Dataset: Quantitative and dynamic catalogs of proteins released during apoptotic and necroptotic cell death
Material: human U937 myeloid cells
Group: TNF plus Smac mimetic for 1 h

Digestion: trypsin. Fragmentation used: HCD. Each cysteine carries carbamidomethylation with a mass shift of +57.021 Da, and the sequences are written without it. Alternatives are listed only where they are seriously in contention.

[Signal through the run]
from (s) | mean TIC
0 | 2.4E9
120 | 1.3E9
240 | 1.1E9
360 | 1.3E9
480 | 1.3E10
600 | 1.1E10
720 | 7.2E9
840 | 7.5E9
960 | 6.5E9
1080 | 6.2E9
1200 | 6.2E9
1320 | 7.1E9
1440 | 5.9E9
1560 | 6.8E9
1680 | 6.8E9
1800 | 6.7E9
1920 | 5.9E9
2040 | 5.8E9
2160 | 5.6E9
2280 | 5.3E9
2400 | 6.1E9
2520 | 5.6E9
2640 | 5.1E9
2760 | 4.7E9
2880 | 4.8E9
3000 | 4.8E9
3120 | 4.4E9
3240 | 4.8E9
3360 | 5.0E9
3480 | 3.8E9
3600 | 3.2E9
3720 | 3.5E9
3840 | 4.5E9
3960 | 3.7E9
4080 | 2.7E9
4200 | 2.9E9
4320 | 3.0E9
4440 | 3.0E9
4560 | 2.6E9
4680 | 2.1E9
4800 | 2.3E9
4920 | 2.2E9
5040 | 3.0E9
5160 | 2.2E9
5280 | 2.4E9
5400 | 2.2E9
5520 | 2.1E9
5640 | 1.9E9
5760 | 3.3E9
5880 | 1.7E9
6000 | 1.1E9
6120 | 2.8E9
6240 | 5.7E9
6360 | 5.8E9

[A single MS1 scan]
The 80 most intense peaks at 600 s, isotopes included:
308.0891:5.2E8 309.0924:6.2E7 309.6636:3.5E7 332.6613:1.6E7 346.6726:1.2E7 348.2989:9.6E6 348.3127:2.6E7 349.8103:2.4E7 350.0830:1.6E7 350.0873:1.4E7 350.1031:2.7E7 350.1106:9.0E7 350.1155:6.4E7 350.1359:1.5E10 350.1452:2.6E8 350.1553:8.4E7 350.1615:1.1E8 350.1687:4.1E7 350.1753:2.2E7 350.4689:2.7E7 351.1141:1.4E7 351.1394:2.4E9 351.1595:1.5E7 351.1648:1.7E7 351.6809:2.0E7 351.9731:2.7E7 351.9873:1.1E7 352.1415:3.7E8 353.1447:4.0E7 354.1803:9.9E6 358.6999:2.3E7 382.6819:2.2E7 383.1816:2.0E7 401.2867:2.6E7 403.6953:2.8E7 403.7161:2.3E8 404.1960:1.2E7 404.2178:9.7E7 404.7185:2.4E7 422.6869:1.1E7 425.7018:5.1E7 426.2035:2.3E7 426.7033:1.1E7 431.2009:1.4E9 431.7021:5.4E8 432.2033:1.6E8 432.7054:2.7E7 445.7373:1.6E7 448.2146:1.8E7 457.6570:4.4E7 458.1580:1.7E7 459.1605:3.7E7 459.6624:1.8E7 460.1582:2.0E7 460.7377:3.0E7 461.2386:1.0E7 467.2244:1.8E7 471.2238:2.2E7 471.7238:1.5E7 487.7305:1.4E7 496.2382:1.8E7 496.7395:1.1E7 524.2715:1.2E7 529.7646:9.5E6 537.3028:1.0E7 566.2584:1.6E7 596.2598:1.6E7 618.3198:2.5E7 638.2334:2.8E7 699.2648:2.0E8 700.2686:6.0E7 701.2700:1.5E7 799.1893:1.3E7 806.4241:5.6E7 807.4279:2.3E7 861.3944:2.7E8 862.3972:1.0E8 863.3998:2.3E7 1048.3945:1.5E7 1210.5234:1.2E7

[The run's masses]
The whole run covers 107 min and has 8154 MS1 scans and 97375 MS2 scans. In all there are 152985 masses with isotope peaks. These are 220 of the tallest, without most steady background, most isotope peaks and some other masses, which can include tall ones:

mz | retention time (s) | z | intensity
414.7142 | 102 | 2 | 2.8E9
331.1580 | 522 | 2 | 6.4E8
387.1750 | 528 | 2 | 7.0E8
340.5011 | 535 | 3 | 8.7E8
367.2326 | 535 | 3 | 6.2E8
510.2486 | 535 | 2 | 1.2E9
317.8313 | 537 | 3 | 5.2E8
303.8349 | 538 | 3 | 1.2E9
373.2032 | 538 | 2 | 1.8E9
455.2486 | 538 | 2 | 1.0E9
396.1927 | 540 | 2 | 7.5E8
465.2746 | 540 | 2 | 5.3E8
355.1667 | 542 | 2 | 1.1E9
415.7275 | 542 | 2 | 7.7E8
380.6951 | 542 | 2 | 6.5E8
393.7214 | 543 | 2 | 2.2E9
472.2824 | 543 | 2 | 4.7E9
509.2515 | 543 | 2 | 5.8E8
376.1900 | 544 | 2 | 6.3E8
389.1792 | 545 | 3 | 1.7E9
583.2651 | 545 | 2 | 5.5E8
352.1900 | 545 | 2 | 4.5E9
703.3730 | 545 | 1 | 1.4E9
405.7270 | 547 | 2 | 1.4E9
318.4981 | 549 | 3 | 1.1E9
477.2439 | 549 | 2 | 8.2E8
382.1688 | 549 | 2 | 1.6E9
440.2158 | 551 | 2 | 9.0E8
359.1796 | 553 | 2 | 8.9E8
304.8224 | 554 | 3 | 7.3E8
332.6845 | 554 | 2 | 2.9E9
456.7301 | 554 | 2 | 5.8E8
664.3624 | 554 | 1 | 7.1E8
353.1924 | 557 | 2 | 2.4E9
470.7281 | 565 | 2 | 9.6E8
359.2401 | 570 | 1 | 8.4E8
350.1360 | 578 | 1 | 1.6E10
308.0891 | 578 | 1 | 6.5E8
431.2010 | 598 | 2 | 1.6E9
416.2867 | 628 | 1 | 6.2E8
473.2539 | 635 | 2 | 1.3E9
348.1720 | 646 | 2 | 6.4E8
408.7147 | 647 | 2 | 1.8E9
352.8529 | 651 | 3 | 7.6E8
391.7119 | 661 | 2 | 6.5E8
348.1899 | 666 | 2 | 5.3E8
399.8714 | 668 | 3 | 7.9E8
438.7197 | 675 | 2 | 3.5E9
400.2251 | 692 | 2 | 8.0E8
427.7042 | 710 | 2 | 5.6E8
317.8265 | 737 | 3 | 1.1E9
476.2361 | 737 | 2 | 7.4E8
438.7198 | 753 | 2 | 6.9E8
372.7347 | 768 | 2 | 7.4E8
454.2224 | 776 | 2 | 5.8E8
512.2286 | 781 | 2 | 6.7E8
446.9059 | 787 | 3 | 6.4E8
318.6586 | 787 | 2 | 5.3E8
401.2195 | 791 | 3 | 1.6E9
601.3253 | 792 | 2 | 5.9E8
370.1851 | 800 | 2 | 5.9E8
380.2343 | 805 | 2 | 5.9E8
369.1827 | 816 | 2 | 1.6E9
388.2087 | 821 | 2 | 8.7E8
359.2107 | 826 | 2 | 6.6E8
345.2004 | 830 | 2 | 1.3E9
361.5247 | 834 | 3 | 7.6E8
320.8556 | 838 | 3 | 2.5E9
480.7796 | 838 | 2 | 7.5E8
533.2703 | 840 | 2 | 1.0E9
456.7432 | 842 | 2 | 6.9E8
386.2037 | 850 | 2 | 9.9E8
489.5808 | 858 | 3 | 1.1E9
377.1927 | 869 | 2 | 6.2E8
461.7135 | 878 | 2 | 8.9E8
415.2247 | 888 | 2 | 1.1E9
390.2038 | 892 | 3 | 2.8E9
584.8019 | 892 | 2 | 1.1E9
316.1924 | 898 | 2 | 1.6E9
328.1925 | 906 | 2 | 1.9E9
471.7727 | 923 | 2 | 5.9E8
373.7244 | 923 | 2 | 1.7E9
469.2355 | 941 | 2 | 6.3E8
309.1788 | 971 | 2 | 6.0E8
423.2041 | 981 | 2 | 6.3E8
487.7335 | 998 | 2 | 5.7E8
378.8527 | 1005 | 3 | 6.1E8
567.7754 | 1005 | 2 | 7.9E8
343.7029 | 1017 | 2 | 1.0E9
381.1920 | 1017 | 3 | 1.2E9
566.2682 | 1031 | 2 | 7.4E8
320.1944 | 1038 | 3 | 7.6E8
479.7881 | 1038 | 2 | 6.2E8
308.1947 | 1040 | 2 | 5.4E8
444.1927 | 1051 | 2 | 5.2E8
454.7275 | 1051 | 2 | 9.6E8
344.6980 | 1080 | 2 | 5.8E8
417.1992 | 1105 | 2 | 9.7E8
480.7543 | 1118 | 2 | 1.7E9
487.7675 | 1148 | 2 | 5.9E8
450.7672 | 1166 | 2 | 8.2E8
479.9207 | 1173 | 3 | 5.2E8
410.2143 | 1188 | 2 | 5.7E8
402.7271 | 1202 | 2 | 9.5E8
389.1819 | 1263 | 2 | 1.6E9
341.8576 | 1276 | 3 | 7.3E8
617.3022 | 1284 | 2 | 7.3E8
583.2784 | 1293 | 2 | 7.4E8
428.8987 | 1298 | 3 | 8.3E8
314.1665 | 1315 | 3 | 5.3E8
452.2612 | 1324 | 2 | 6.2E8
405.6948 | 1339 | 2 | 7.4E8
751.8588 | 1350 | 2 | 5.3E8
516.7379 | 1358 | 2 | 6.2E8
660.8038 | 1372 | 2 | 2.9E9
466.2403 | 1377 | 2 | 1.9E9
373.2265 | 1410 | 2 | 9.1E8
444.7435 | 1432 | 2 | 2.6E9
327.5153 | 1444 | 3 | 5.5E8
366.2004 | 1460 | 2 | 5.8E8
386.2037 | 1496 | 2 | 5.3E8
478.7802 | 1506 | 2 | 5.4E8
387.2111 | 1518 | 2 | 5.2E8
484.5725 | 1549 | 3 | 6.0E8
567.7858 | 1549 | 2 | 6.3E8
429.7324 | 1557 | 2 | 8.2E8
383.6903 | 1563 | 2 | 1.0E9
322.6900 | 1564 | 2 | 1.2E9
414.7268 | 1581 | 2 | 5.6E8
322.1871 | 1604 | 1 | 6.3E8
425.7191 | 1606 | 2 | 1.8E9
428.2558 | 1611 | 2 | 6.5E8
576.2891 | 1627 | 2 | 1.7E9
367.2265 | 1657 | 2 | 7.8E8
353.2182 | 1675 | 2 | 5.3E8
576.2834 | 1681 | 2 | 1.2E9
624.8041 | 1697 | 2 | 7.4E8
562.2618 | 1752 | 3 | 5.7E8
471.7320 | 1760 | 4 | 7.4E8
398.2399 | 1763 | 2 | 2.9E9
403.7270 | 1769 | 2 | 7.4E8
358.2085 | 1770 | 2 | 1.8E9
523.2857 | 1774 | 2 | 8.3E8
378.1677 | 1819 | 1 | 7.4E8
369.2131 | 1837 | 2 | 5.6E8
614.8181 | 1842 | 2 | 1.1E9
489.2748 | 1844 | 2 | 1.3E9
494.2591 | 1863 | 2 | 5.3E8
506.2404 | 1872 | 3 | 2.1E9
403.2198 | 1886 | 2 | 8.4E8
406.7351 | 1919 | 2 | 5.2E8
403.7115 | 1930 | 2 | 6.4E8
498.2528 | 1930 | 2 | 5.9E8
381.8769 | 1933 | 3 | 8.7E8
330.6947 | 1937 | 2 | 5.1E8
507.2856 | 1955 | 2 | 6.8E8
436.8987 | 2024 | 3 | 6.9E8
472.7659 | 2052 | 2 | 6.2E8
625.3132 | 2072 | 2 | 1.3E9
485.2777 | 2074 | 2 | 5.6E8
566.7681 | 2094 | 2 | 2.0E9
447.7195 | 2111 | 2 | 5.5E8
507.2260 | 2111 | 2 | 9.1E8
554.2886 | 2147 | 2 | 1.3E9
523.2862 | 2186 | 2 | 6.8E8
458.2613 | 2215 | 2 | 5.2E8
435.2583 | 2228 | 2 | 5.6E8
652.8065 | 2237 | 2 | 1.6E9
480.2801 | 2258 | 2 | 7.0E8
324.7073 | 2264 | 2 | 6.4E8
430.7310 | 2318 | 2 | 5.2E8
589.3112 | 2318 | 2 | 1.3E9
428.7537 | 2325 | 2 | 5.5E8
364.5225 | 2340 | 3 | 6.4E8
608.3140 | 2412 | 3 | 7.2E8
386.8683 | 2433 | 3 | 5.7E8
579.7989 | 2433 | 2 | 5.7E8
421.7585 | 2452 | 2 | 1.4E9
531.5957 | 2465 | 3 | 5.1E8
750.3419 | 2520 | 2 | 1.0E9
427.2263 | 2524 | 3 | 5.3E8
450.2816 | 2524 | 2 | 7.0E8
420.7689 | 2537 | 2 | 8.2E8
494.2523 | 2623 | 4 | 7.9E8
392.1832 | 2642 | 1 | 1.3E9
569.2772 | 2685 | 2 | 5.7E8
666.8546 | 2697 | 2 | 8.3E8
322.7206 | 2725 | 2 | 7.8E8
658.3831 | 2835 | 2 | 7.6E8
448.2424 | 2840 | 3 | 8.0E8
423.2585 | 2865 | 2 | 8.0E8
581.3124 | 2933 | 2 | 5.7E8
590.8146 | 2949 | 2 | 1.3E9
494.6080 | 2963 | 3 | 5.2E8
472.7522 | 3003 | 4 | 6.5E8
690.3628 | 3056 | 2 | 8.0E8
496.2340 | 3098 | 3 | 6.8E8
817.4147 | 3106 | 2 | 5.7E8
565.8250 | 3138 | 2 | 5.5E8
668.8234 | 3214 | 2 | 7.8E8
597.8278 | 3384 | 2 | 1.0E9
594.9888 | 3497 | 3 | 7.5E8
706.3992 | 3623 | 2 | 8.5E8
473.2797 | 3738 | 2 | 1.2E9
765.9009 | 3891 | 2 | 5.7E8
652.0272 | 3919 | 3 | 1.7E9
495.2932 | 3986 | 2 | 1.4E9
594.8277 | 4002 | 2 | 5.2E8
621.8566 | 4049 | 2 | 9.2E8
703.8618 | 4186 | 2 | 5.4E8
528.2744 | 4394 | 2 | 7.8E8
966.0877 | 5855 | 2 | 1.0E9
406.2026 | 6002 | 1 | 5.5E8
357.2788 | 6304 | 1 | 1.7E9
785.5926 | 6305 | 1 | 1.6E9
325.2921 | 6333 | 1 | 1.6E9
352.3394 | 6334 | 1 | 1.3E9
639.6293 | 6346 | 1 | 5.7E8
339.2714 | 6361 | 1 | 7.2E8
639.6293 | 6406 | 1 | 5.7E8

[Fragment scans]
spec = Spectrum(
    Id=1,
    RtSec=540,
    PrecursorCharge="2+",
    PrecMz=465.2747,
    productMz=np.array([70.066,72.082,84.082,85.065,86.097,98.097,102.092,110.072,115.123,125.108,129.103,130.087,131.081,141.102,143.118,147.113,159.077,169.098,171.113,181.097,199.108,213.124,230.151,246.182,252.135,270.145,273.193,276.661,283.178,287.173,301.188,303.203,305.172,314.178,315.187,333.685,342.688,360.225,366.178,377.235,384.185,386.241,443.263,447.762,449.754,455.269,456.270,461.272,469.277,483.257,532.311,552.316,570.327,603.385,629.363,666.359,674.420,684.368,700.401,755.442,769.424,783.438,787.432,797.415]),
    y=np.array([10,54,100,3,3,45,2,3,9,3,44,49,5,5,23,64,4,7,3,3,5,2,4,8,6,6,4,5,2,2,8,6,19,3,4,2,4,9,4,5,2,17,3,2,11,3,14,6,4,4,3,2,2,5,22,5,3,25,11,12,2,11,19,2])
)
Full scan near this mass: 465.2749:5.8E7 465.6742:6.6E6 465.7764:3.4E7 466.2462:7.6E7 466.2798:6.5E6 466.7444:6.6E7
Suggested sequence: K(me)SAPATGGVK
P(correct): 90%
Protein: Histone H3.1 (H3C1, P68431) (or a close relative)
Assignments: 147.113 y1 | 246.182 y2 | 303.203 y3 | 360.225 y4 | 461.272 y5 | 532.311 y6 | 629.363 y7 | 315.187 y7 2+ | 700.401 y8 | 787.432 y9 | 230.151 b2 | 301.188 b3 | 469.277 b5 | 570.327 b6 | 314.178 b7 2+ | 684.368 b8 | 342.688 b8 2+ | 783.438 b9 | 129.103 y1-H2O | 130.087 y1-NH3 | 443.263 y5-H2O | 769.424 y9-H2O | 213.124 b2-NH3 | 283.178 b3-H2O | 552.316 b6-H2O | 276.661 b6-H2O 2+ | 305.172 b7-H2O 2+ | 666.359 b8-H2O | 333.685 b8-H2O 2+ | 115.123 a1 | 273.193 a3 | 755.442 a9 | 456.270 precursor-H2O 2+ | 131.081 SA-CO internal | 141.102 AP-CO internal | 159.077 SA internal | 169.098 AP internal | 252.135 PAT-H2O internal | 270.145 PAT internal | 483.257 PATGGV internal | 70.066 Imm-P | 72.082 Imm-V | 84.082 Imm-K-NH3

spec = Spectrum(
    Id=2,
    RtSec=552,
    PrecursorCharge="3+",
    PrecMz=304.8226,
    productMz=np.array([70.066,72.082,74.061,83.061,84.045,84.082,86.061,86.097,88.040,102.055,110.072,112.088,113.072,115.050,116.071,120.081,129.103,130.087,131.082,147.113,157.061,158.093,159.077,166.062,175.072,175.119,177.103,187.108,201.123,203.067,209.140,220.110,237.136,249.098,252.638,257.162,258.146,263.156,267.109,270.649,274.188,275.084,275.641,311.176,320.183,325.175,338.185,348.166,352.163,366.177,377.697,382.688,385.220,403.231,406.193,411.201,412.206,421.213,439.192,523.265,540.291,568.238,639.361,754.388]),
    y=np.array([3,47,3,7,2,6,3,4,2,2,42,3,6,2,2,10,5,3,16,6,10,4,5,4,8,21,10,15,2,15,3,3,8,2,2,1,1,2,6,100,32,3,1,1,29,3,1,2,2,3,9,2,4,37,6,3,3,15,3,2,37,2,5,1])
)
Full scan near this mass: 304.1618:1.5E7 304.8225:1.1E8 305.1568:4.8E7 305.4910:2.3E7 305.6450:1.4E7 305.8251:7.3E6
Suggested sequence: ASDVHEVR
P(correct): 99%
Protein: Pyruvate kinase PKM (PKM, P14618)
Assignments: 175.119 y1 | 274.188 y2 | 403.231 y3 | 540.291 y4 | 270.649 y4 2+ | 639.361 y5 | 320.183 y5 2+ | 754.388 y6 | 377.697 y6 2+ | 421.213 y7 2+ | 159.077 b2 | 158.093 y1-NH3 | 257.162 y2-NH3 | 385.220 y3-H2O | 523.265 y4-NH3 | 311.176 y5-H2O 2+ | 412.206 y7-H2O 2+ | 131.082 a2 | 175.072 SD-CO internal | 203.067 SD internal | 209.140 VH-CO internal | 237.136 VH internal | 249.098 HE-H2O internal | 267.109 HE internal | 348.166 VHE-H2O internal | 352.163 DVH internal | 366.177 VHE internal | 439.192 SDVH internal | 72.082 Imm-V | 84.045 Imm-E-H2O | 88.040 Imm-D | 102.055 Imm-E | 110.072 Imm-H | 112.088 Imm-R-NH3

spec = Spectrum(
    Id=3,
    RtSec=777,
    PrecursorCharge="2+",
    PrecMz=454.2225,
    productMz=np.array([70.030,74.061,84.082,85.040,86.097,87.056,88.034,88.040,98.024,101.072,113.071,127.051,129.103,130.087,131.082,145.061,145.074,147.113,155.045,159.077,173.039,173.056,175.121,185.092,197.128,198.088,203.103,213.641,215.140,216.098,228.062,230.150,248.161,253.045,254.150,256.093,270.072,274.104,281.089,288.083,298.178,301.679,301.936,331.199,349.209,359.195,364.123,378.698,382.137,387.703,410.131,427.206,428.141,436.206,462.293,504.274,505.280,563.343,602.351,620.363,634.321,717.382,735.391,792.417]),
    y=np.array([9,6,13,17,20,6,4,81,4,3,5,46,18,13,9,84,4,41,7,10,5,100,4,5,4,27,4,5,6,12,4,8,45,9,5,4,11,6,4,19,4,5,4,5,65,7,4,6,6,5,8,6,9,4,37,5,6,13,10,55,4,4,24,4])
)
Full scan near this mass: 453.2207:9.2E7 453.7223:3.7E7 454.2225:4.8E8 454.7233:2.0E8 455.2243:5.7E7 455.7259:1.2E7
Suggested sequence: DGDGTITTK
P(correct): 99%
Protein: Calmodulin-1 (CALM1, P0DP23)
Assignments: 147.113 y1 | 248.161 y2 | 349.209 y3 | 462.293 y4 | 563.343 y5 | 620.363 y6 | 735.391 y7 | 792.417 y8 | 173.056 b2 | 288.083 b3 | 129.103 y1-H2O | 130.087 y1-NH3 | 230.150 y2-H2O | 331.199 y3-H2O | 602.351 y6-H2O | 301.679 y6-H2O 2+ | 717.382 y7-H2O | 359.195 y7-H2O 2+ | 387.703 y8-H2O 2+ | 155.045 b2-H2O | 270.072 b3-H2O | 428.141 b5-H2O | 88.040 a1 | 145.061 a2 | 131.082 GT-CO internal | 159.077 GT internal | 185.092 TT-H2O internal | 197.128 TI-H2O internal | 203.103 TT internal | 215.140 TI internal | 256.093 DGT-H2O internal | 274.104 DGT internal | 74.061 Imm-T | 84.082 Imm-K-NH3 | 86.097 Imm-L/I

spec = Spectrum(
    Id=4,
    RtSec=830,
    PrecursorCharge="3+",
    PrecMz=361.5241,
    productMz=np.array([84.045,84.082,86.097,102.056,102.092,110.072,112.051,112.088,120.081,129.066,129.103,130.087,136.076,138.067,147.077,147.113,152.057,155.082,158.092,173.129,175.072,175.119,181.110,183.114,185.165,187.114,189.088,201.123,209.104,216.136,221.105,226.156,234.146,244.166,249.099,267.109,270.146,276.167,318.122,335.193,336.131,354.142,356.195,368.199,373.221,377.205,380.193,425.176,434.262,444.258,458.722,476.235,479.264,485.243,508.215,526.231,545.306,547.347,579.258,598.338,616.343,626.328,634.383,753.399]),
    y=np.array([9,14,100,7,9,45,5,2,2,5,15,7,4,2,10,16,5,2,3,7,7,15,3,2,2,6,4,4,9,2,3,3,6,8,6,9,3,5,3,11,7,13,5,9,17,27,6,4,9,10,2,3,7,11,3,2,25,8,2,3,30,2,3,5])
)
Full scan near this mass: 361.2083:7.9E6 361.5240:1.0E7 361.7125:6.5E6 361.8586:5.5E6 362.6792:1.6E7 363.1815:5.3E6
Suggested sequence: LSEHATAPTR
P(correct): 99%
Protein: Deoxyuridine 5'-triphosphate nucleotidohydrolase, mitochondrial (DUT, P33316)
Assignments: 175.119 y1 | 276.167 y2 | 373.221 y3 | 187.114 y3 2+ | 444.258 y4 | 545.306 y5 | 616.343 y6 | 753.399 y7 | 377.205 y7 2+ | 485.243 y9 2+ | 201.123 b2 | 158.092 y1-NH3 | 356.195 y3-NH3 | 598.338 y6-H2O | 368.199 y7-H2O 2+ | 476.235 y9-H2O 2+ | 183.114 b2-H2O | 173.129 a2 | 181.110 HA-CO internal | 209.104 HA internal | 249.099 EH-H2O internal | 267.109 EH internal | 270.146 TAP internal | 336.131 SEH-H2O internal | 354.142 SEH internal | 425.176 SEHA internal | 84.045 Imm-E-H2O | 86.097 Imm-L/I | 102.056 Imm-E | 110.072 Imm-H | 112.088 Imm-R-NH3

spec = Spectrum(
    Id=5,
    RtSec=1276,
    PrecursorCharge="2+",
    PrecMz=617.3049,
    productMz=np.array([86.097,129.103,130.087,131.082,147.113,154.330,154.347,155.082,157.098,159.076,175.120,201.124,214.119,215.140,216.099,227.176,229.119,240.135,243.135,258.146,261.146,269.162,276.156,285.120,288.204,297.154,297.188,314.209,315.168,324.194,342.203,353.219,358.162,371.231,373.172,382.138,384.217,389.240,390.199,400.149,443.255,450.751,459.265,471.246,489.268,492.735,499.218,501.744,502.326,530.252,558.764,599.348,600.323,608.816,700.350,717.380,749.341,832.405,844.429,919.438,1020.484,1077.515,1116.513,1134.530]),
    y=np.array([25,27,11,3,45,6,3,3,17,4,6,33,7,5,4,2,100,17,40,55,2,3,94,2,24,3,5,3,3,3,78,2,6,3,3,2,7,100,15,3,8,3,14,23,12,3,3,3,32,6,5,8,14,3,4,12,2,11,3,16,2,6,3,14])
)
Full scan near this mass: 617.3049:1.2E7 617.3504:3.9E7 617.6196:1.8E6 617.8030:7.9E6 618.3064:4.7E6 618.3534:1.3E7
Suggested sequence: VGGTSDVEVNEK
P(correct): 90%
Protein: 60 kDa heat shock protein, mitochondrial (HSPD1, P10809)
Assignments: 147.113 y1 | 276.156 y2 | 390.199 y3 | 489.268 y4 | 717.380 y6 | 832.405 y7 | 919.438 y8 | 1020.484 y9 | 1077.515 y10 | 1134.530 y11 | 157.098 b2 | 214.119 b3 | 315.168 b4 | 130.087 y1-NH3 | 258.146 y2-H2O | 373.172 y3-NH3 | 700.350 y6-NH3 | 501.744 y9-H2O 2+ | 530.252 y10-H2O 2+ | 1116.513 y11-H2O | 558.764 y11-H2O 2+ | 297.154 b4-H2O | 499.218 b6-H2O | 129.103 a2 | 216.099 GGT internal

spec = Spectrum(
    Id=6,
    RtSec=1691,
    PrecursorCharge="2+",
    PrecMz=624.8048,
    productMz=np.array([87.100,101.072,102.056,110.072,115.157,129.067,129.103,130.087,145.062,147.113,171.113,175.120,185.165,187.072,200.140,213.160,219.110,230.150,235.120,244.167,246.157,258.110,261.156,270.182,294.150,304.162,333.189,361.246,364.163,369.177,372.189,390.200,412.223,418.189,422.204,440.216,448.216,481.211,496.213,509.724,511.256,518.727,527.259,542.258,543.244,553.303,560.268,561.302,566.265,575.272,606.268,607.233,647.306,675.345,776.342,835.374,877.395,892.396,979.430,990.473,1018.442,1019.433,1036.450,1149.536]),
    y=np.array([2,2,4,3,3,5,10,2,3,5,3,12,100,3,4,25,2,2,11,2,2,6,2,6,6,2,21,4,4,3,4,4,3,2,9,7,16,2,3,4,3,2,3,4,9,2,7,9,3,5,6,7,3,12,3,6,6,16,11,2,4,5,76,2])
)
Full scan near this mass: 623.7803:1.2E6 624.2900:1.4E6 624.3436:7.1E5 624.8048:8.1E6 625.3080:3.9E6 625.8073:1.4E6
Suggested sequence: VIGSGCNLDSAR
P(correct): 99%
Protein: L-lactate dehydrogenase A chain (LDHA, P00338) (or a close relative)
Assignments: 175.120 y1 | 246.157 y2 | 333.189 y3 | 448.216 y4 | 561.302 y5 | 675.345 y6 | 835.374 y7 | 418.189 y7 2+ | 892.396 y8 | 979.430 y9 | 1036.450 y10 | 518.727 y10 2+ | 1149.536 y11 | 575.272 y11 2+ | 213.160 b2 | 270.182 b3 | 481.211 y9-H2O 2+ | 1018.442 y10-H2O | 1019.433 y10-NH3 | 509.724 y10-H2O 2+ | 566.265 y11-H2O 2+ | 185.165 a2 | 145.062 GS internal | 171.113 IG internal

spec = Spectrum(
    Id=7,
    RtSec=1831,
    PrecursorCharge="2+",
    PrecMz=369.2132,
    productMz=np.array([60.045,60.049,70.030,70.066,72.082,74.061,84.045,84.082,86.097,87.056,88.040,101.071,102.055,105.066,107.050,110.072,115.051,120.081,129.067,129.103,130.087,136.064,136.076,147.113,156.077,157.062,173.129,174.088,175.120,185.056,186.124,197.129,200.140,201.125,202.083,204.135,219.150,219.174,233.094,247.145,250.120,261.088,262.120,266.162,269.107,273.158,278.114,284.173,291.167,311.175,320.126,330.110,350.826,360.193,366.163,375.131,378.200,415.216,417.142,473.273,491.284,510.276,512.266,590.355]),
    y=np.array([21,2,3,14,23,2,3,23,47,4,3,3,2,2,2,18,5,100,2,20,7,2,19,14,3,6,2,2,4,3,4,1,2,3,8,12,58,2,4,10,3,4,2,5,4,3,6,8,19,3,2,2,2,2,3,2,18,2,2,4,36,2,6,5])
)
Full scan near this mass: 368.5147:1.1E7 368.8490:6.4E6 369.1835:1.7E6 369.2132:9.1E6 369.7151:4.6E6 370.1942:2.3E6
Suggested sequence: FVLSSGK
P(correct): 99%
Protein: Calreticulin (CALR, P27797)
Assignments: 147.113 y1 | 204.135 y2 | 291.167 y3 | 378.200 y4 | 491.284 y5 | 590.355 y6 | 247.145 b2 | 129.103 y1-H2O | 130.087 y1-NH3 | 186.124 y2-H2O | 273.158 y3-H2O | 360.193 y4-H2O | 473.273 y5-H2O | 219.150 a2 | 173.129 LS-CO internal | 201.125 LS internal | 60.045 Imm-S | 72.082 Imm-V | 84.082 Imm-K-NH3 | 86.097 Imm-L/I | 120.081 Imm-F

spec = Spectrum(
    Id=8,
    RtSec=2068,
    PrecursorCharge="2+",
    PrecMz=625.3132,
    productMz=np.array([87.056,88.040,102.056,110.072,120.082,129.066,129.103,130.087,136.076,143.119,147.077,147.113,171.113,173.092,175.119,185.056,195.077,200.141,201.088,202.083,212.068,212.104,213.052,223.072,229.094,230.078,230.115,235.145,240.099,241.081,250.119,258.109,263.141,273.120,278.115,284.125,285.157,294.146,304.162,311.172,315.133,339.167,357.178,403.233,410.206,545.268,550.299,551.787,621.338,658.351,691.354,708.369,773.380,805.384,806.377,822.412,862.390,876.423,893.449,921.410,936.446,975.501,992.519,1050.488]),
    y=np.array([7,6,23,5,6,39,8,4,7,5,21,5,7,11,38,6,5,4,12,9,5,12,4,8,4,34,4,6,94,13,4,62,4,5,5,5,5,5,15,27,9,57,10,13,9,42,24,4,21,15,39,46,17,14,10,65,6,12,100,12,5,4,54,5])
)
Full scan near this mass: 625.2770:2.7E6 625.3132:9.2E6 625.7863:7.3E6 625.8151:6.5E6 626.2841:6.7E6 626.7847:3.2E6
Suggested sequence: EQVANSAFVER
P(correct): 99%
Protein: Heat shock protein HSP 90-beta (HSP90AB1, P08238) (or a close relative)
Assignments: 175.119 y1 | 304.162 y2 | 403.233 y3 | 550.299 y4 | 621.338 y5 | 311.172 y5 2+ | 708.369 y6 | 822.412 y7 | 893.449 y8 | 992.519 y9 | 258.109 b2 | 357.178 b3 | 805.384 y7-NH3 | 876.423 y8-NH3 | 551.787 y10-H2O 2+ | 240.099 b2-H2O | 241.081 b2-NH3 | 339.167 b3-H2O | 410.206 b4-H2O | 102.056 a1 | 230.115 a2 | 143.119 VA-CO internal | 171.113 VA internal | 202.083 NS internal | 273.120 ANS internal | 285.157 VAN internal | 87.056 Imm-N | 120.082 Imm-F

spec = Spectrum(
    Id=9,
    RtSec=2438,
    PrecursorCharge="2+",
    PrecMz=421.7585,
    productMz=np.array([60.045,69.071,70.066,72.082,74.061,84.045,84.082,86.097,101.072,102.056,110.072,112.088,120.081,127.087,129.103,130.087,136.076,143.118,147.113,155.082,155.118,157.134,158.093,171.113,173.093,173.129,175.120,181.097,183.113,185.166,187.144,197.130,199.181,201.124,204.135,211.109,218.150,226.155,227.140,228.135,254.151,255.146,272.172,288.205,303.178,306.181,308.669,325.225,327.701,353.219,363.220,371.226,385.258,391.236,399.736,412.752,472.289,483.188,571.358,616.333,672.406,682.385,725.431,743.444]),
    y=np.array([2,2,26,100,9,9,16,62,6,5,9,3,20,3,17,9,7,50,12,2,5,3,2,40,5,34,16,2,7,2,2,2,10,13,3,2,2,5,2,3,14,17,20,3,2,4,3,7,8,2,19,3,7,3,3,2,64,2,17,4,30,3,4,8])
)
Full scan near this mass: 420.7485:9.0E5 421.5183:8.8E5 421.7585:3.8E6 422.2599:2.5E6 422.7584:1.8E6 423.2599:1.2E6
Suggested sequence: VATVSLPR
P(correct): 99%
Protein: Trypsin (P00761, Sus scrofa), a common contaminant
Assignments: 175.120 y1 | 272.172 y2 | 385.258 y3 | 472.289 y4 | 571.358 y5 | 672.406 y6 | 743.444 y7 | 171.113 b2 | 371.226 b4 | 158.093 y1-NH3 | 255.146 y2-NH3 | 228.135 y4-NH3 2+ | 327.701 y6-H2O 2+ | 725.431 y7-H2O | 363.220 y7-H2O 2+ | 254.151 b3-H2O | 353.219 b4-H2O | 143.118 a2 | 412.752 precursor-H2O 2+ | 155.082 AT-H2O internal | 173.093 AT internal | 173.129 TV-CO internal | 183.113 TV-H2O internal | 201.124 TV internal | 60.045 Imm-S | 70.066 Imm-P | 72.082 Imm-V | 74.061 Imm-T | 86.097 Imm-L/I | 112.088 Imm-R-NH3

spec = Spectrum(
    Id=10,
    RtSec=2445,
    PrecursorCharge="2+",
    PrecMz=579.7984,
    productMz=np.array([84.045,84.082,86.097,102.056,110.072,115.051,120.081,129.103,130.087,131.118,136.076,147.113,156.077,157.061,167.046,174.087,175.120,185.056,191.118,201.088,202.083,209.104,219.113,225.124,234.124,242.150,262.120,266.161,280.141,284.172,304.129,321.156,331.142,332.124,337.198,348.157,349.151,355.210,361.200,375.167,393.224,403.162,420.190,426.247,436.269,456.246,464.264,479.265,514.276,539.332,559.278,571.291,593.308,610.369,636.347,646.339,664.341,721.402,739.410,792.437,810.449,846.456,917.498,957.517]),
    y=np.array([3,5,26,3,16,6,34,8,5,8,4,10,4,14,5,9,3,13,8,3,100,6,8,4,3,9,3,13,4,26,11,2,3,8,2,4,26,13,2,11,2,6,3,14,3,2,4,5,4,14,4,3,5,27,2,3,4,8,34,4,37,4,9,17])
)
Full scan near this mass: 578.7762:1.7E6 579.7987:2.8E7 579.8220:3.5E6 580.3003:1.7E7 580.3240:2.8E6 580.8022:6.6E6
Suggested sequence: SNFAEALAAHK
P(correct): 99%
Protein: Protein disulfide-isomerase (P4HB, P07237)
Assignments: 147.113 y1 | 284.172 y2 | 355.210 y3 | 426.247 y4 | 539.332 y5 | 610.369 y6 | 739.410 y7 | 810.449 y8 | 957.517 y9 | 479.265 y9 2+ | 202.083 b2 | 349.151 b3 | 420.190 b4 | 129.103 y1-H2O | 130.087 y1-NH3 | 266.161 y2-H2O | 337.198 y3-H2O | 721.402 y7-H2O | 361.200 y7-H2O 2+ | 792.437 y8-H2O | 185.056 b2-NH3 | 331.142 b3-H2O | 332.124 b3-NH3 | 403.162 b4-NH3 | 174.087 a2 | 321.156 a3 | 571.291 precursor-NH3 2+ | 191.118 FA-CO internal | 201.088 AE internal | 209.104 AH internal | 219.113 FA internal | 234.124 NF-CO internal | 262.120 NF internal | 280.141 AAH internal | 348.157 FAE internal | 393.224 LAAH internal | 84.045 Imm-E-H2O | 84.082 Imm-K-NH3 | 86.097 Imm-L/I | 102.056 Imm-E | 110.072 Imm-H | 120.081 Imm-F

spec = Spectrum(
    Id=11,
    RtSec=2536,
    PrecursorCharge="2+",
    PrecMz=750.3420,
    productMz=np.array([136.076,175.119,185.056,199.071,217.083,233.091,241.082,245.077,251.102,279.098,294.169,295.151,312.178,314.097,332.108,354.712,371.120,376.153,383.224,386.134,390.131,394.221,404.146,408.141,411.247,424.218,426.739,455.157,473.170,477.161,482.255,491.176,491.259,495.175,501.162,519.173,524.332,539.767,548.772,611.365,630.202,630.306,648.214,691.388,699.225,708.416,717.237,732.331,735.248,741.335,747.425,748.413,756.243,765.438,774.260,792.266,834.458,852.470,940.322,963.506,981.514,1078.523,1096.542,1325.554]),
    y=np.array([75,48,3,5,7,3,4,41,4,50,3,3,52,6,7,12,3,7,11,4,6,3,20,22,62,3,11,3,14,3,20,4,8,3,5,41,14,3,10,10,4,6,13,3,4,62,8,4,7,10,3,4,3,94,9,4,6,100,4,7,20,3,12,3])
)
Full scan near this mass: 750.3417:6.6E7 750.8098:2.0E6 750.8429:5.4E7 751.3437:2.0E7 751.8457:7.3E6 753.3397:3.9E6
Suggested sequence: (pyro)-QEYDESGPSIVHR
P(correct): 99%
Protein: Actin, cytoplasmic 2 (ACTG1, P63261) (or a close relative)
Assignments: 175.119 y1 | 312.178 y2 | 411.247 y3 | 524.332 y4 | 611.365 y5 | 708.416 y6 | 354.712 y6 2+ | 765.438 y7 | 383.224 y7 2+ | 852.470 y8 | 426.739 y8 2+ | 981.514 y9 | 491.259 y9 2+ | 1096.542 y10 | 548.772 y10 2+ | 630.306 y11 2+ | 241.082 b2 | 404.146 b3 | 519.173 b4 | 648.214 b5 | 735.248 b6 | 792.266 b7 | 294.169 y2-H2O | 295.151 y2-NH3 | 394.221 y3-NH3 | 691.388 y6-NH3 | 747.425 y7-H2O | 748.413 y7-NH3 | 834.458 y8-H2O | 963.506 y9-H2O | 482.255 y9-H2O 2+ | 1078.523 y10-H2O | 539.767 y10-H2O 2+ | 386.134 b3-H2O | 501.162 b4-H2O | 630.202 b5-H2O | 717.237 b6-H2O | 774.260 b7-H2O | 376.153 a3 | 491.176 a4 | 741.335 precursor-H2O 2+ | 199.071 ES-H2O internal | 217.083 ES internal | 245.077 DE internal | 251.102 YD-CO internal | 279.098 YD internal | 314.097 DES-H2O internal | 332.108 DES internal | 390.131 EYD-H2O internal | 408.141 EYD internal | 495.175 YDES internal | 136.076 Imm-Y

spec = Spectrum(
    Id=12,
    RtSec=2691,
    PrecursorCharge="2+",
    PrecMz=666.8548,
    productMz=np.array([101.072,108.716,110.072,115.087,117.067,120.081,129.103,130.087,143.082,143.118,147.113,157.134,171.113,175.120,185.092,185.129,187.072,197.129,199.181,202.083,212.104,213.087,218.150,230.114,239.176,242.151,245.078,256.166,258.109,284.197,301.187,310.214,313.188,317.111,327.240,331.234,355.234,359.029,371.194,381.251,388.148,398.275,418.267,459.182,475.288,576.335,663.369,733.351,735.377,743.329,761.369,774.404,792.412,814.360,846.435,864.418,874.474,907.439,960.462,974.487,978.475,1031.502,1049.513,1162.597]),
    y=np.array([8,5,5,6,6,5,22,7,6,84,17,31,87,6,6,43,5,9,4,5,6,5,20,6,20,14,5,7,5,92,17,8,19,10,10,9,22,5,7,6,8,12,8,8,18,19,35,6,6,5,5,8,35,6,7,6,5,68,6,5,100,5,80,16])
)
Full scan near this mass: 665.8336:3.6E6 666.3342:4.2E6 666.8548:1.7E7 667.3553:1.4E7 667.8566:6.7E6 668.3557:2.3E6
Suggested sequence: GILAADESTGSIAK
P(correct): 99%
Protein: Fructose-bisphosphate aldolase A (ALDOA, P04075)
Assignments: 147.113 y1 | 218.150 y2 | 331.234 y3 | 418.267 y4 | 475.288 y5 | 576.335 y6 | 663.369 y7 | 792.412 y8 | 907.439 y9 | 978.475 y10 | 1049.513 y11 | 1162.597 y12 | 171.113 b2 | 284.197 b3 | 355.234 b4 | 129.103 y1-H2O | 130.087 y1-NH3 | 774.404 y8-H2O | 960.462 y10-H2O | 1031.502 y11-H2O | 143.118 a2 | 327.240 a4 | 115.087 AA-CO internal | 143.082 AA internal | 157.134 LA-CO internal | 185.129 LA internal | 187.072 AD internal | 245.078 DE internal | 256.166 LAA internal | 258.109 AAD internal | 371.194 LAAD internal

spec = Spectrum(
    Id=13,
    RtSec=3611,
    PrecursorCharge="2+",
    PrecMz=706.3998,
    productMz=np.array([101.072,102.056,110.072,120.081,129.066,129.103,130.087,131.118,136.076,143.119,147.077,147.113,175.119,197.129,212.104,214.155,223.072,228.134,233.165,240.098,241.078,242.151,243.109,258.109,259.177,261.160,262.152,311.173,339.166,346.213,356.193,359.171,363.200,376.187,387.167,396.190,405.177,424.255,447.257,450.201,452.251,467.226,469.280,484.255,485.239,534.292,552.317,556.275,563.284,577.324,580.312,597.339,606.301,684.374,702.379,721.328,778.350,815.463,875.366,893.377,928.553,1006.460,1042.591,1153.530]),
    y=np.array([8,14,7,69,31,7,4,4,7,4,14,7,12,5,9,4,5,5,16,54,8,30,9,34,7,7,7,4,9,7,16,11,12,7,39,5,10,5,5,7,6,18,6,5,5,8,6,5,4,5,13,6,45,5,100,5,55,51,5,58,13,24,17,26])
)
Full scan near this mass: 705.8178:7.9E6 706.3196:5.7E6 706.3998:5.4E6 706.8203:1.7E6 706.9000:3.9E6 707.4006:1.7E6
Suggested sequence: GALQNIIPASTGAAK
P(correct): 99%
Protein: Glyceraldehyde-3-phosphate dehydrogenase (GAPDH, P04406)
Assignments: 147.113 y1 | 346.213 y4 | 447.257 y5 | 534.292 y6 | 702.379 y8 | 815.463 y9 | 928.553 y10 | 1042.591 y11 | 129.066 b2 | 242.151 b3 | 484.255 b5 | 597.339 b6 | 129.103 y1-H2O | 130.087 y1-NH3 | 684.374 y8-H2O | 467.226 b5-NH3 | 580.312 b6-NH3 | 101.072 a2 | 214.155 a3 | 356.193 LQN internal | 469.280 LQNI internal | 485.239 PASTGA internal
Likely also present: EQFLDGDGWTSR/2 at m/z 705.82, with 175.119 y1 | 258.109 b2 | 262.152 y2 | 363.200 y3 | 405.177 b3 | 606.301 y5 | 721.328 y6 | 778.350 y7 | 893.377 y8 | 1006.460 y9 | 1153.530 y10

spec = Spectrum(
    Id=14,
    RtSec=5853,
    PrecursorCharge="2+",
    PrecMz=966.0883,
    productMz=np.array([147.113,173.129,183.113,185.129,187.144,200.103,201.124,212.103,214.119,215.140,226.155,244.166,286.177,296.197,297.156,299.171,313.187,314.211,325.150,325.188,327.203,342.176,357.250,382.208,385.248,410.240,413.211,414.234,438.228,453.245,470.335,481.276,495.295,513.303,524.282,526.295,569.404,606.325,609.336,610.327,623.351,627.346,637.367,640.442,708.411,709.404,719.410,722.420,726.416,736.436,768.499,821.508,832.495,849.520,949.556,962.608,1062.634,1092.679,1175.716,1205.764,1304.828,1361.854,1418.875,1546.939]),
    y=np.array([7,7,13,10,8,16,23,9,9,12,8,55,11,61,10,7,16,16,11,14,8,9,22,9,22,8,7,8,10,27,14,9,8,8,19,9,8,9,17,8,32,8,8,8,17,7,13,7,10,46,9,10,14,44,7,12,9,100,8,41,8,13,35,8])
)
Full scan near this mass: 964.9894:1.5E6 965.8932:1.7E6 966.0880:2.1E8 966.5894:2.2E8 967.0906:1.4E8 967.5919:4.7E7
Suggested sequence: VTIAQGGVLPNIQAVLLPK
P(correct): 99%
Protein: Histone H2AX (H2AX, P16104) (or a close relative)
Assignments: 147.113 y1 | 244.166 y2 | 357.250 y3 | 470.335 y4 | 569.404 y5 | 640.442 y6 | 768.499 y7 | 1092.679 y10 | 1205.764 y11 | 1304.828 y12 | 1361.854 y13 | 1418.875 y14 | 1546.939 y15 | 201.124 b2 | 314.211 b3 | 385.248 b4 | 513.303 b5 | 627.346 b7 | 726.416 b8 | 226.155 y2-H2O | 183.113 b2-H2O | 296.197 b3-H2O | 495.295 b5-H2O | 609.336 b7-H2O | 708.411 b8-H2O | 173.129 a2 | 185.129 IA internal | 187.144 TI-CO internal | 200.103 AQ internal | 212.103 PN internal | 214.119 GGV internal | 215.140 TI internal | 286.177 TIA internal | 299.171 QAV internal | 313.187 IAQ internal | 325.188 LPN internal | 327.203 GGVL internal | 342.176 QGGV internal | 414.234 TIAQ internal | 453.245 PNIQ internal | 524.282 PNIQA internal | 623.351 PNIQAV internal

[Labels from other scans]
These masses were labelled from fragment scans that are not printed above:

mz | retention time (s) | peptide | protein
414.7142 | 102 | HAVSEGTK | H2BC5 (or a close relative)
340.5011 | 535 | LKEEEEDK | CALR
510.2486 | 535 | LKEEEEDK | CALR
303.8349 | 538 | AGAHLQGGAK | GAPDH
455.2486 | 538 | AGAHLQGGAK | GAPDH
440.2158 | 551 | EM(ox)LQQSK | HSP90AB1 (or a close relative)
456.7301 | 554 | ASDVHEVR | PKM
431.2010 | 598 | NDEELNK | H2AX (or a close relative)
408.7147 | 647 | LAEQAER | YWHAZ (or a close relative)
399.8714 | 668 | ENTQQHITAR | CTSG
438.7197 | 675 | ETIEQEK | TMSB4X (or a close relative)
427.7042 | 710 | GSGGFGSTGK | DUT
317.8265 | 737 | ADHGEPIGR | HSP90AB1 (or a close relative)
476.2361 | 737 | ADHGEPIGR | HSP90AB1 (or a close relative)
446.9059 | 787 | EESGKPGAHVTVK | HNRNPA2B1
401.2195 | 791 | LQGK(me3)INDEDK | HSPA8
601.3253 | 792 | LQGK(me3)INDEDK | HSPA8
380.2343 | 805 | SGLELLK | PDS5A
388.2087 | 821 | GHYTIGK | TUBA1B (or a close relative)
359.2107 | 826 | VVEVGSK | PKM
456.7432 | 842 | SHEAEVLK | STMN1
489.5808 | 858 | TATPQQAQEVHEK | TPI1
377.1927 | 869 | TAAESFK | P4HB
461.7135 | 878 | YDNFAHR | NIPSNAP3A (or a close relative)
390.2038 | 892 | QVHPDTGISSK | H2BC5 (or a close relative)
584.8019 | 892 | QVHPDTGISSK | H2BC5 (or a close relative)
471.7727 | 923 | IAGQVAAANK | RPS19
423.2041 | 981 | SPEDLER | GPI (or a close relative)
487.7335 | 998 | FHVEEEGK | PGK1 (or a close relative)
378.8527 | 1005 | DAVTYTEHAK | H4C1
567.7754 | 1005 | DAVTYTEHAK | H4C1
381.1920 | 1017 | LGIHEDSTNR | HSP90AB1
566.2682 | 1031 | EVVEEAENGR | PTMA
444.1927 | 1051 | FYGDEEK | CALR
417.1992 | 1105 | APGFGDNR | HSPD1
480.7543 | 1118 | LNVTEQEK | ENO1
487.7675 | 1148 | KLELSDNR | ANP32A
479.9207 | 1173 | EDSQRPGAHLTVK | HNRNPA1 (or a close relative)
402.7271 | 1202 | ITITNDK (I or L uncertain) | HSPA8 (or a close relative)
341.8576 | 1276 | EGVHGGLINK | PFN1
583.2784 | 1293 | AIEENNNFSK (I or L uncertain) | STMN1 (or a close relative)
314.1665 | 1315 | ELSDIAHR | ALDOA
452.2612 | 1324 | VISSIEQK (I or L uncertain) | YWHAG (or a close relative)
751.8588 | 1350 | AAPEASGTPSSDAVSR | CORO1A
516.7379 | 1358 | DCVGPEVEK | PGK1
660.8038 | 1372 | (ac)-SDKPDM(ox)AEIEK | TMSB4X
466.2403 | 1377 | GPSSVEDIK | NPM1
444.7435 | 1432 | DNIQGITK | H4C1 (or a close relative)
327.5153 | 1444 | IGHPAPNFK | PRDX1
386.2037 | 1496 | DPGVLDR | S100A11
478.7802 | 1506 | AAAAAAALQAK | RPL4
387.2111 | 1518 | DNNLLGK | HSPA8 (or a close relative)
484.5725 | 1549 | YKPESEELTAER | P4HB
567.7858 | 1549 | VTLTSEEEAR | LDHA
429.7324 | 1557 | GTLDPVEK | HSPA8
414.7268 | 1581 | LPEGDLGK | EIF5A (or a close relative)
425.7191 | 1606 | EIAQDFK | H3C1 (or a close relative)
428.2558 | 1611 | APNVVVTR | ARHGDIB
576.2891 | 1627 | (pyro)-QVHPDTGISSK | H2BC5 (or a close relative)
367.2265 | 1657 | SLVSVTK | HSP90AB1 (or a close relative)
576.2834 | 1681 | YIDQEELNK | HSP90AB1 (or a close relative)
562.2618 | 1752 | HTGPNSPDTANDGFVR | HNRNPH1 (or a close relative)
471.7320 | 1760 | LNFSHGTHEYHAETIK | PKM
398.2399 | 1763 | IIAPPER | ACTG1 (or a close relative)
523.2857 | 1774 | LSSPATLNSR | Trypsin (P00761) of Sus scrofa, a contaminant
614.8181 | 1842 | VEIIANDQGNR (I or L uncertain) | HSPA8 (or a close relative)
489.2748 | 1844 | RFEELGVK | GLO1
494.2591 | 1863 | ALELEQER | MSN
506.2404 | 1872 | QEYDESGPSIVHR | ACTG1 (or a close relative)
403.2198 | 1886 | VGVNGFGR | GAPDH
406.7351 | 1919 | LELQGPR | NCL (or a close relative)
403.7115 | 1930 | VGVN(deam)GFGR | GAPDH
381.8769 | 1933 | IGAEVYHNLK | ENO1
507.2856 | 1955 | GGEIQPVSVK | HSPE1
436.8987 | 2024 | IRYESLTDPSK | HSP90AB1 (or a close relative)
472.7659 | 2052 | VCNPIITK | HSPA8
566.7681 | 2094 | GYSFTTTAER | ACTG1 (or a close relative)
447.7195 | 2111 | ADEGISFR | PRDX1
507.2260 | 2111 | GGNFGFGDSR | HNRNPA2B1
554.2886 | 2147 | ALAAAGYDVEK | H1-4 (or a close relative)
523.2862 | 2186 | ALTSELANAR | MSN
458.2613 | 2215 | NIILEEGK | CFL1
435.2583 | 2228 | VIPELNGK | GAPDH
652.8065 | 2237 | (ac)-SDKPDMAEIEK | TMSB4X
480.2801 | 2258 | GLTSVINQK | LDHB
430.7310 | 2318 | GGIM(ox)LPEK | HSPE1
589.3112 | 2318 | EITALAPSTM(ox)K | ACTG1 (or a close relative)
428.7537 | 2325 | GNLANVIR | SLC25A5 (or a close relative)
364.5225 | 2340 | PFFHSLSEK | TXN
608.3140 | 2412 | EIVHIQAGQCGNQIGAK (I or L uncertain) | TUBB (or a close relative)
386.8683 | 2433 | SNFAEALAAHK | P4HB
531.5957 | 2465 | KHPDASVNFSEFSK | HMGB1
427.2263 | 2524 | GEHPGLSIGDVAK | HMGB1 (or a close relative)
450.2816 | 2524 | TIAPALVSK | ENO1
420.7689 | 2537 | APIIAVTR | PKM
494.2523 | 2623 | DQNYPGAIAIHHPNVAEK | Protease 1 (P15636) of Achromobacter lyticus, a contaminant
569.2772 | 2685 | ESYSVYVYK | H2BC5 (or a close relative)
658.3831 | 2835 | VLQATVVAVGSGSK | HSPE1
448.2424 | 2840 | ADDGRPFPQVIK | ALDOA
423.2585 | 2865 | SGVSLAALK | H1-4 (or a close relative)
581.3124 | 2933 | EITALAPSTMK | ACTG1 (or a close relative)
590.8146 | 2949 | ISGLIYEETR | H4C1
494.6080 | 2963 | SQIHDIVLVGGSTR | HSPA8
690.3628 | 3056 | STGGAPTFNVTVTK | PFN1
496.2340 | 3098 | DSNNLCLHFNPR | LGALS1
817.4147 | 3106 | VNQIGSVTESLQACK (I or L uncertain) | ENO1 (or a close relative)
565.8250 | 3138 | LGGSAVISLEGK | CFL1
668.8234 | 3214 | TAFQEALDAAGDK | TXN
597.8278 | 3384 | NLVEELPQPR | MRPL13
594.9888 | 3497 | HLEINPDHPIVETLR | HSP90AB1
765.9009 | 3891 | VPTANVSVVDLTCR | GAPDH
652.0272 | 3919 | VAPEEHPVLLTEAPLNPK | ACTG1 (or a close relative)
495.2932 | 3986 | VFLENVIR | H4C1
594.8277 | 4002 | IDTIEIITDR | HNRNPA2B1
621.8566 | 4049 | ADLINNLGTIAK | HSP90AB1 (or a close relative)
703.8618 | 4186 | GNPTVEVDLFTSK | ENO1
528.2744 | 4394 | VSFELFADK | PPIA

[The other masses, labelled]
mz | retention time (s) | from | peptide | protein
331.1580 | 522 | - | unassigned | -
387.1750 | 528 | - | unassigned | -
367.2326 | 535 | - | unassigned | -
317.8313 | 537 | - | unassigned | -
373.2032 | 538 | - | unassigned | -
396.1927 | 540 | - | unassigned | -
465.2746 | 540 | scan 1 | K(me)SAPATGGVK | H3C1 (or a close relative)
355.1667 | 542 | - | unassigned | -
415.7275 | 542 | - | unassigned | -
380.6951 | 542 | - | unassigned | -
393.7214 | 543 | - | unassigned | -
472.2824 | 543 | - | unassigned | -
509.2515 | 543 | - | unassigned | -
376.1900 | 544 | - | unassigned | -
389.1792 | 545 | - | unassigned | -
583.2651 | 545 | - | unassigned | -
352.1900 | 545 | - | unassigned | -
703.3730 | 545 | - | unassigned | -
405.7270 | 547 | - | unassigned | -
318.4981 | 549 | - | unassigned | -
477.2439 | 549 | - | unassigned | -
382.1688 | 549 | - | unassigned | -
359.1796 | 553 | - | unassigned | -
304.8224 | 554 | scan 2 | ASDVHEVR | PKM
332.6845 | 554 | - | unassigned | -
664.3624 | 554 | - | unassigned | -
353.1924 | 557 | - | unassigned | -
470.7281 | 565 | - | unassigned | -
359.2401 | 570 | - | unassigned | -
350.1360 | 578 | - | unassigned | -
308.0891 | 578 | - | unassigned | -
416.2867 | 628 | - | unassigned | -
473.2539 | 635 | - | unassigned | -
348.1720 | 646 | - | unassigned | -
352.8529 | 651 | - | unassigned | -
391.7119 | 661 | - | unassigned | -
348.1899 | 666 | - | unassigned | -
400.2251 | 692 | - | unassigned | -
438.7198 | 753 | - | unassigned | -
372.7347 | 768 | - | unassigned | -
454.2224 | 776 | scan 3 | DGDGTITTK | CALM1
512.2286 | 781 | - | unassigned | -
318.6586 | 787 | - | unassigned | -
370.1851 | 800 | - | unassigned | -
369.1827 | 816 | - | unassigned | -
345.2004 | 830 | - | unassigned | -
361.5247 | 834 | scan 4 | LSEHATAPTR | DUT
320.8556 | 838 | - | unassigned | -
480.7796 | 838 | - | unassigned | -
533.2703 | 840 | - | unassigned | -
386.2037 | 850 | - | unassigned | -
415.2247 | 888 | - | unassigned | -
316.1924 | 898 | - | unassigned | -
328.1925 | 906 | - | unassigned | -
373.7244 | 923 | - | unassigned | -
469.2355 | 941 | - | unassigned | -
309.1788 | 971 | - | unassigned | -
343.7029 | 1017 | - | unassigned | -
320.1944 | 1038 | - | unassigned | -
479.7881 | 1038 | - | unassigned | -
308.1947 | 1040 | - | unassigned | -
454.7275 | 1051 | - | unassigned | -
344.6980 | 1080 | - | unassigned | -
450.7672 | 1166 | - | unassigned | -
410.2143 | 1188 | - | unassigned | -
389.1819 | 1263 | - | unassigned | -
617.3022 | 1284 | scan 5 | VGGTSDVEVNEK | HSPD1
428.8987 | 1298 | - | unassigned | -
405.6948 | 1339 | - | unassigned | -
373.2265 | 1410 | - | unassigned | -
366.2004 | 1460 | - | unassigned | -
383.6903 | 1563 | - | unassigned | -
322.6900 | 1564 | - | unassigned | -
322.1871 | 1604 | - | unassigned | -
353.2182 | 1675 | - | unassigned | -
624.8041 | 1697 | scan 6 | VIGSGCNLDSAR | LDHA (or a close relative)
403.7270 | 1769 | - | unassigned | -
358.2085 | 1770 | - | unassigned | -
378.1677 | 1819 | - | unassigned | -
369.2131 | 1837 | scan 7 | FVLSSGK | CALR
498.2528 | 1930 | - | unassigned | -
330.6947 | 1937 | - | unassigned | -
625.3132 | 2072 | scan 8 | EQVANSAFVER | HSP90AB1 (or a close relative)
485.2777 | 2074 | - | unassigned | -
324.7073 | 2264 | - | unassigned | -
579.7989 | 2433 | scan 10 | SNFAEALAAHK | P4HB
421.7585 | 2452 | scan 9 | VATVSLPR | Trypsin (P00761) of Sus scrofa, a contaminant
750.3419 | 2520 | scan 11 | (pyro)-QEYDESGPSIVHR | ACTG1 (or a close relative)
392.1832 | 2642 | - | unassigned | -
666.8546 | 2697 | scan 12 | GILAADESTGSIAK | ALDOA
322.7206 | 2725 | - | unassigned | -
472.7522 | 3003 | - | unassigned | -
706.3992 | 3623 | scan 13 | GALQNIIPASTGAAK | GAPDH
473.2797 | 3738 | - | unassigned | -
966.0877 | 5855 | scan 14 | VTIAQGGVLPNIQAVLLPK | H2AX (or a close relative)
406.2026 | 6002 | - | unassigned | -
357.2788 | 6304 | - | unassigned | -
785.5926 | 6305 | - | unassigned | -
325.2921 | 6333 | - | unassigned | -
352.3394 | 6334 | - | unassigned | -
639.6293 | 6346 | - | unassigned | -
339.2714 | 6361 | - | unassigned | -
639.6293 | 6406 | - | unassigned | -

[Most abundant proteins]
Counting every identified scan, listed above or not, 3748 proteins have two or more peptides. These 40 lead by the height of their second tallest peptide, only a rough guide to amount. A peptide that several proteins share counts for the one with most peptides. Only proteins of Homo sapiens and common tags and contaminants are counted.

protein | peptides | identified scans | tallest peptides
Actin, cytoplasmic 2 (ACTG1, P63261) | 78 | 466 | 4.5E9 2.9E9 2.2E9
Thymosin beta-4 (TMSB4X, P62328) | 5 | 58 | 3.5E9 2.9E9 4.0E7
Histone H2B type 1-D (H2BC5, P58876) (or a close relative) | 22 | 143 | 2.8E9 2.8E9 2.6E9
Histone H3.1 (H3C1, P68431) | 21 | 45 | 4.7E9 1.8E9 7.1E8
Alpha-enolase (ENO1, P06733) | 51 | 258 | 1.8E9 1.7E9 8.7E8
Histone H2AX (H2AX, P16104) | 23 | 68 | 3.7E9 1.6E9 1.2E9
Histone H1.4 (H1-4, P10412) | 15 | 28 | 2.1E9 1.5E9 1.3E9
Histone H4 (H4C1, P62805) | 24 | 104 | 2.6E9 1.4E9 1.3E9
Heat shock protein HSP 90-beta (HSP90AB1, P08238) | 79 | 327 | 1.6E9 1.3E9 1.2E9
Heat shock cognate 71 kDa protein (HSPA8, P11142) | 67 | 258 | 1.1E9 9.5E8 8.2E8
Calreticulin (CALR, P27797) | 33 | 155 | 1.5E9 8.7E8 5.6E8
Glyceraldehyde-3-phosphate dehydrogenase (GAPDH, P04406) | 39 | 191 | 1.2E9 8.5E8 8.4E8
Fructose-bisphosphate aldolase A (ALDOA, P04075) | 45 | 134 | 1.2E9 8.3E8 8.0E8
Trypsin (P00761, Sus scrofa), a common contaminant | 8 | 15 | 1.4E9 8.3E8 3.0E7
Pyruvate kinase PKM (PKM, P14618) | 65 | 234 | 8.2E8 7.4E8 7.3E8
Prothymosin alpha (PTMA, P06454) | 5 | 52 | 8.8E8 7.4E8 2.1E7
60 kDa heat shock protein, mitochondrial (HSPD1, P10809) | 63 | 185 | 9.7E8 7.3E8 5.5E8
Profilin-1 (PFN1, P07737) | 18 | 69 | 8.0E8 7.3E8 1.8E8
Tubulin beta chain (TUBB, P07437) | 45 | 321 | 1.1E9 7.2E8 4.8E8
Stathmin (STMN1, P16949) | 14 | 27 | 7.4E8 6.9E8 3.2E8
10 kDa heat shock protein, mitochondrial (HSPE1, P61604) | 13 | 51 | 7.6E8 6.8E8 5.2E8
Heterogeneous nuclear ribonucleoproteins A2/B1 (HNRNPA2B1, P22626) | 39 | 145 | 9.1E8 6.4E8 5.2E8
Thioredoxin (TXN, P10599) | 9 | 42 | 7.8E8 6.4E8 1.2E8
L-lactate dehydrogenase A chain (LDHA, P00338) | 23 | 61 | 7.4E8 6.3E8 2.7E8
14-3-3 protein zeta/delta (YWHAZ, P63104) | 18 | 51 | 1.8E9 6.1E8 3.5E8
Protein disulfide-isomerase (P4HB, P07237) | 55 | 242 | 6.2E8 6.0E8 5.7E8
Phosphoglycerate kinase 1 (PGK1, P00558) | 47 | 172 | 6.2E8 5.7E8 5.0E8
Triosephosphate isomerase (TPI1, P60174) | 27 | 73 | 1.1E9 5.6E8 4.3E8
Deoxyuridine 5'-triphosphate nucleotidohydrolase, mitochondrial (DUT, P33316) | 12 | 34 | 7.6E8 5.6E8 4.0E8
Ubiquitin-ribosomal protein eS31 fusion protein (RPS27A, P62979) | 22 | 63 | 8.3E8 5.5E8 2.1E8
Peroxiredoxin-1 (PRDX1, Q06830) | 19 | 53 | 5.5E8 5.5E8 4.5E8
ADP/ATP translocase 2 (SLC25A5, P05141) | 26 | 49 | 6.5E8 5.5E8 4.6E8
Moesin (MSN, P26038) | 51 | 140 | 6.8E8 5.3E8 4.8E8
Cofilin-1 (CFL1, P23528) | 21 | 53 | 5.5E8 5.2E8 3.9E8
Galectin-1 (LGALS1, P09382) | 13 | 41 | 6.8E8 5.1E8 4.9E8
High mobility group protein B1 (HMGB1, P09429) | 11 | 34 | 5.3E8 5.1E8 2.9E8
Elongation factor 2 (EEF2, P13639) | 66 | 229 | 5.3E8 5.0E8 4.5E8
Coronin-1A (CORO1A, P31146) | 27 | 44 | 5.3E8 5.0E8 4.2E8
Nucleolin (NCL, P19338) | 46 | 105 | 5.2E8 4.9E8 4.8E8
Elongation factor 1-alpha 1 (EEF1A1, P68104) (or a close relative) | 48 | 211 | 1.3E9 4.8E8 4.5E8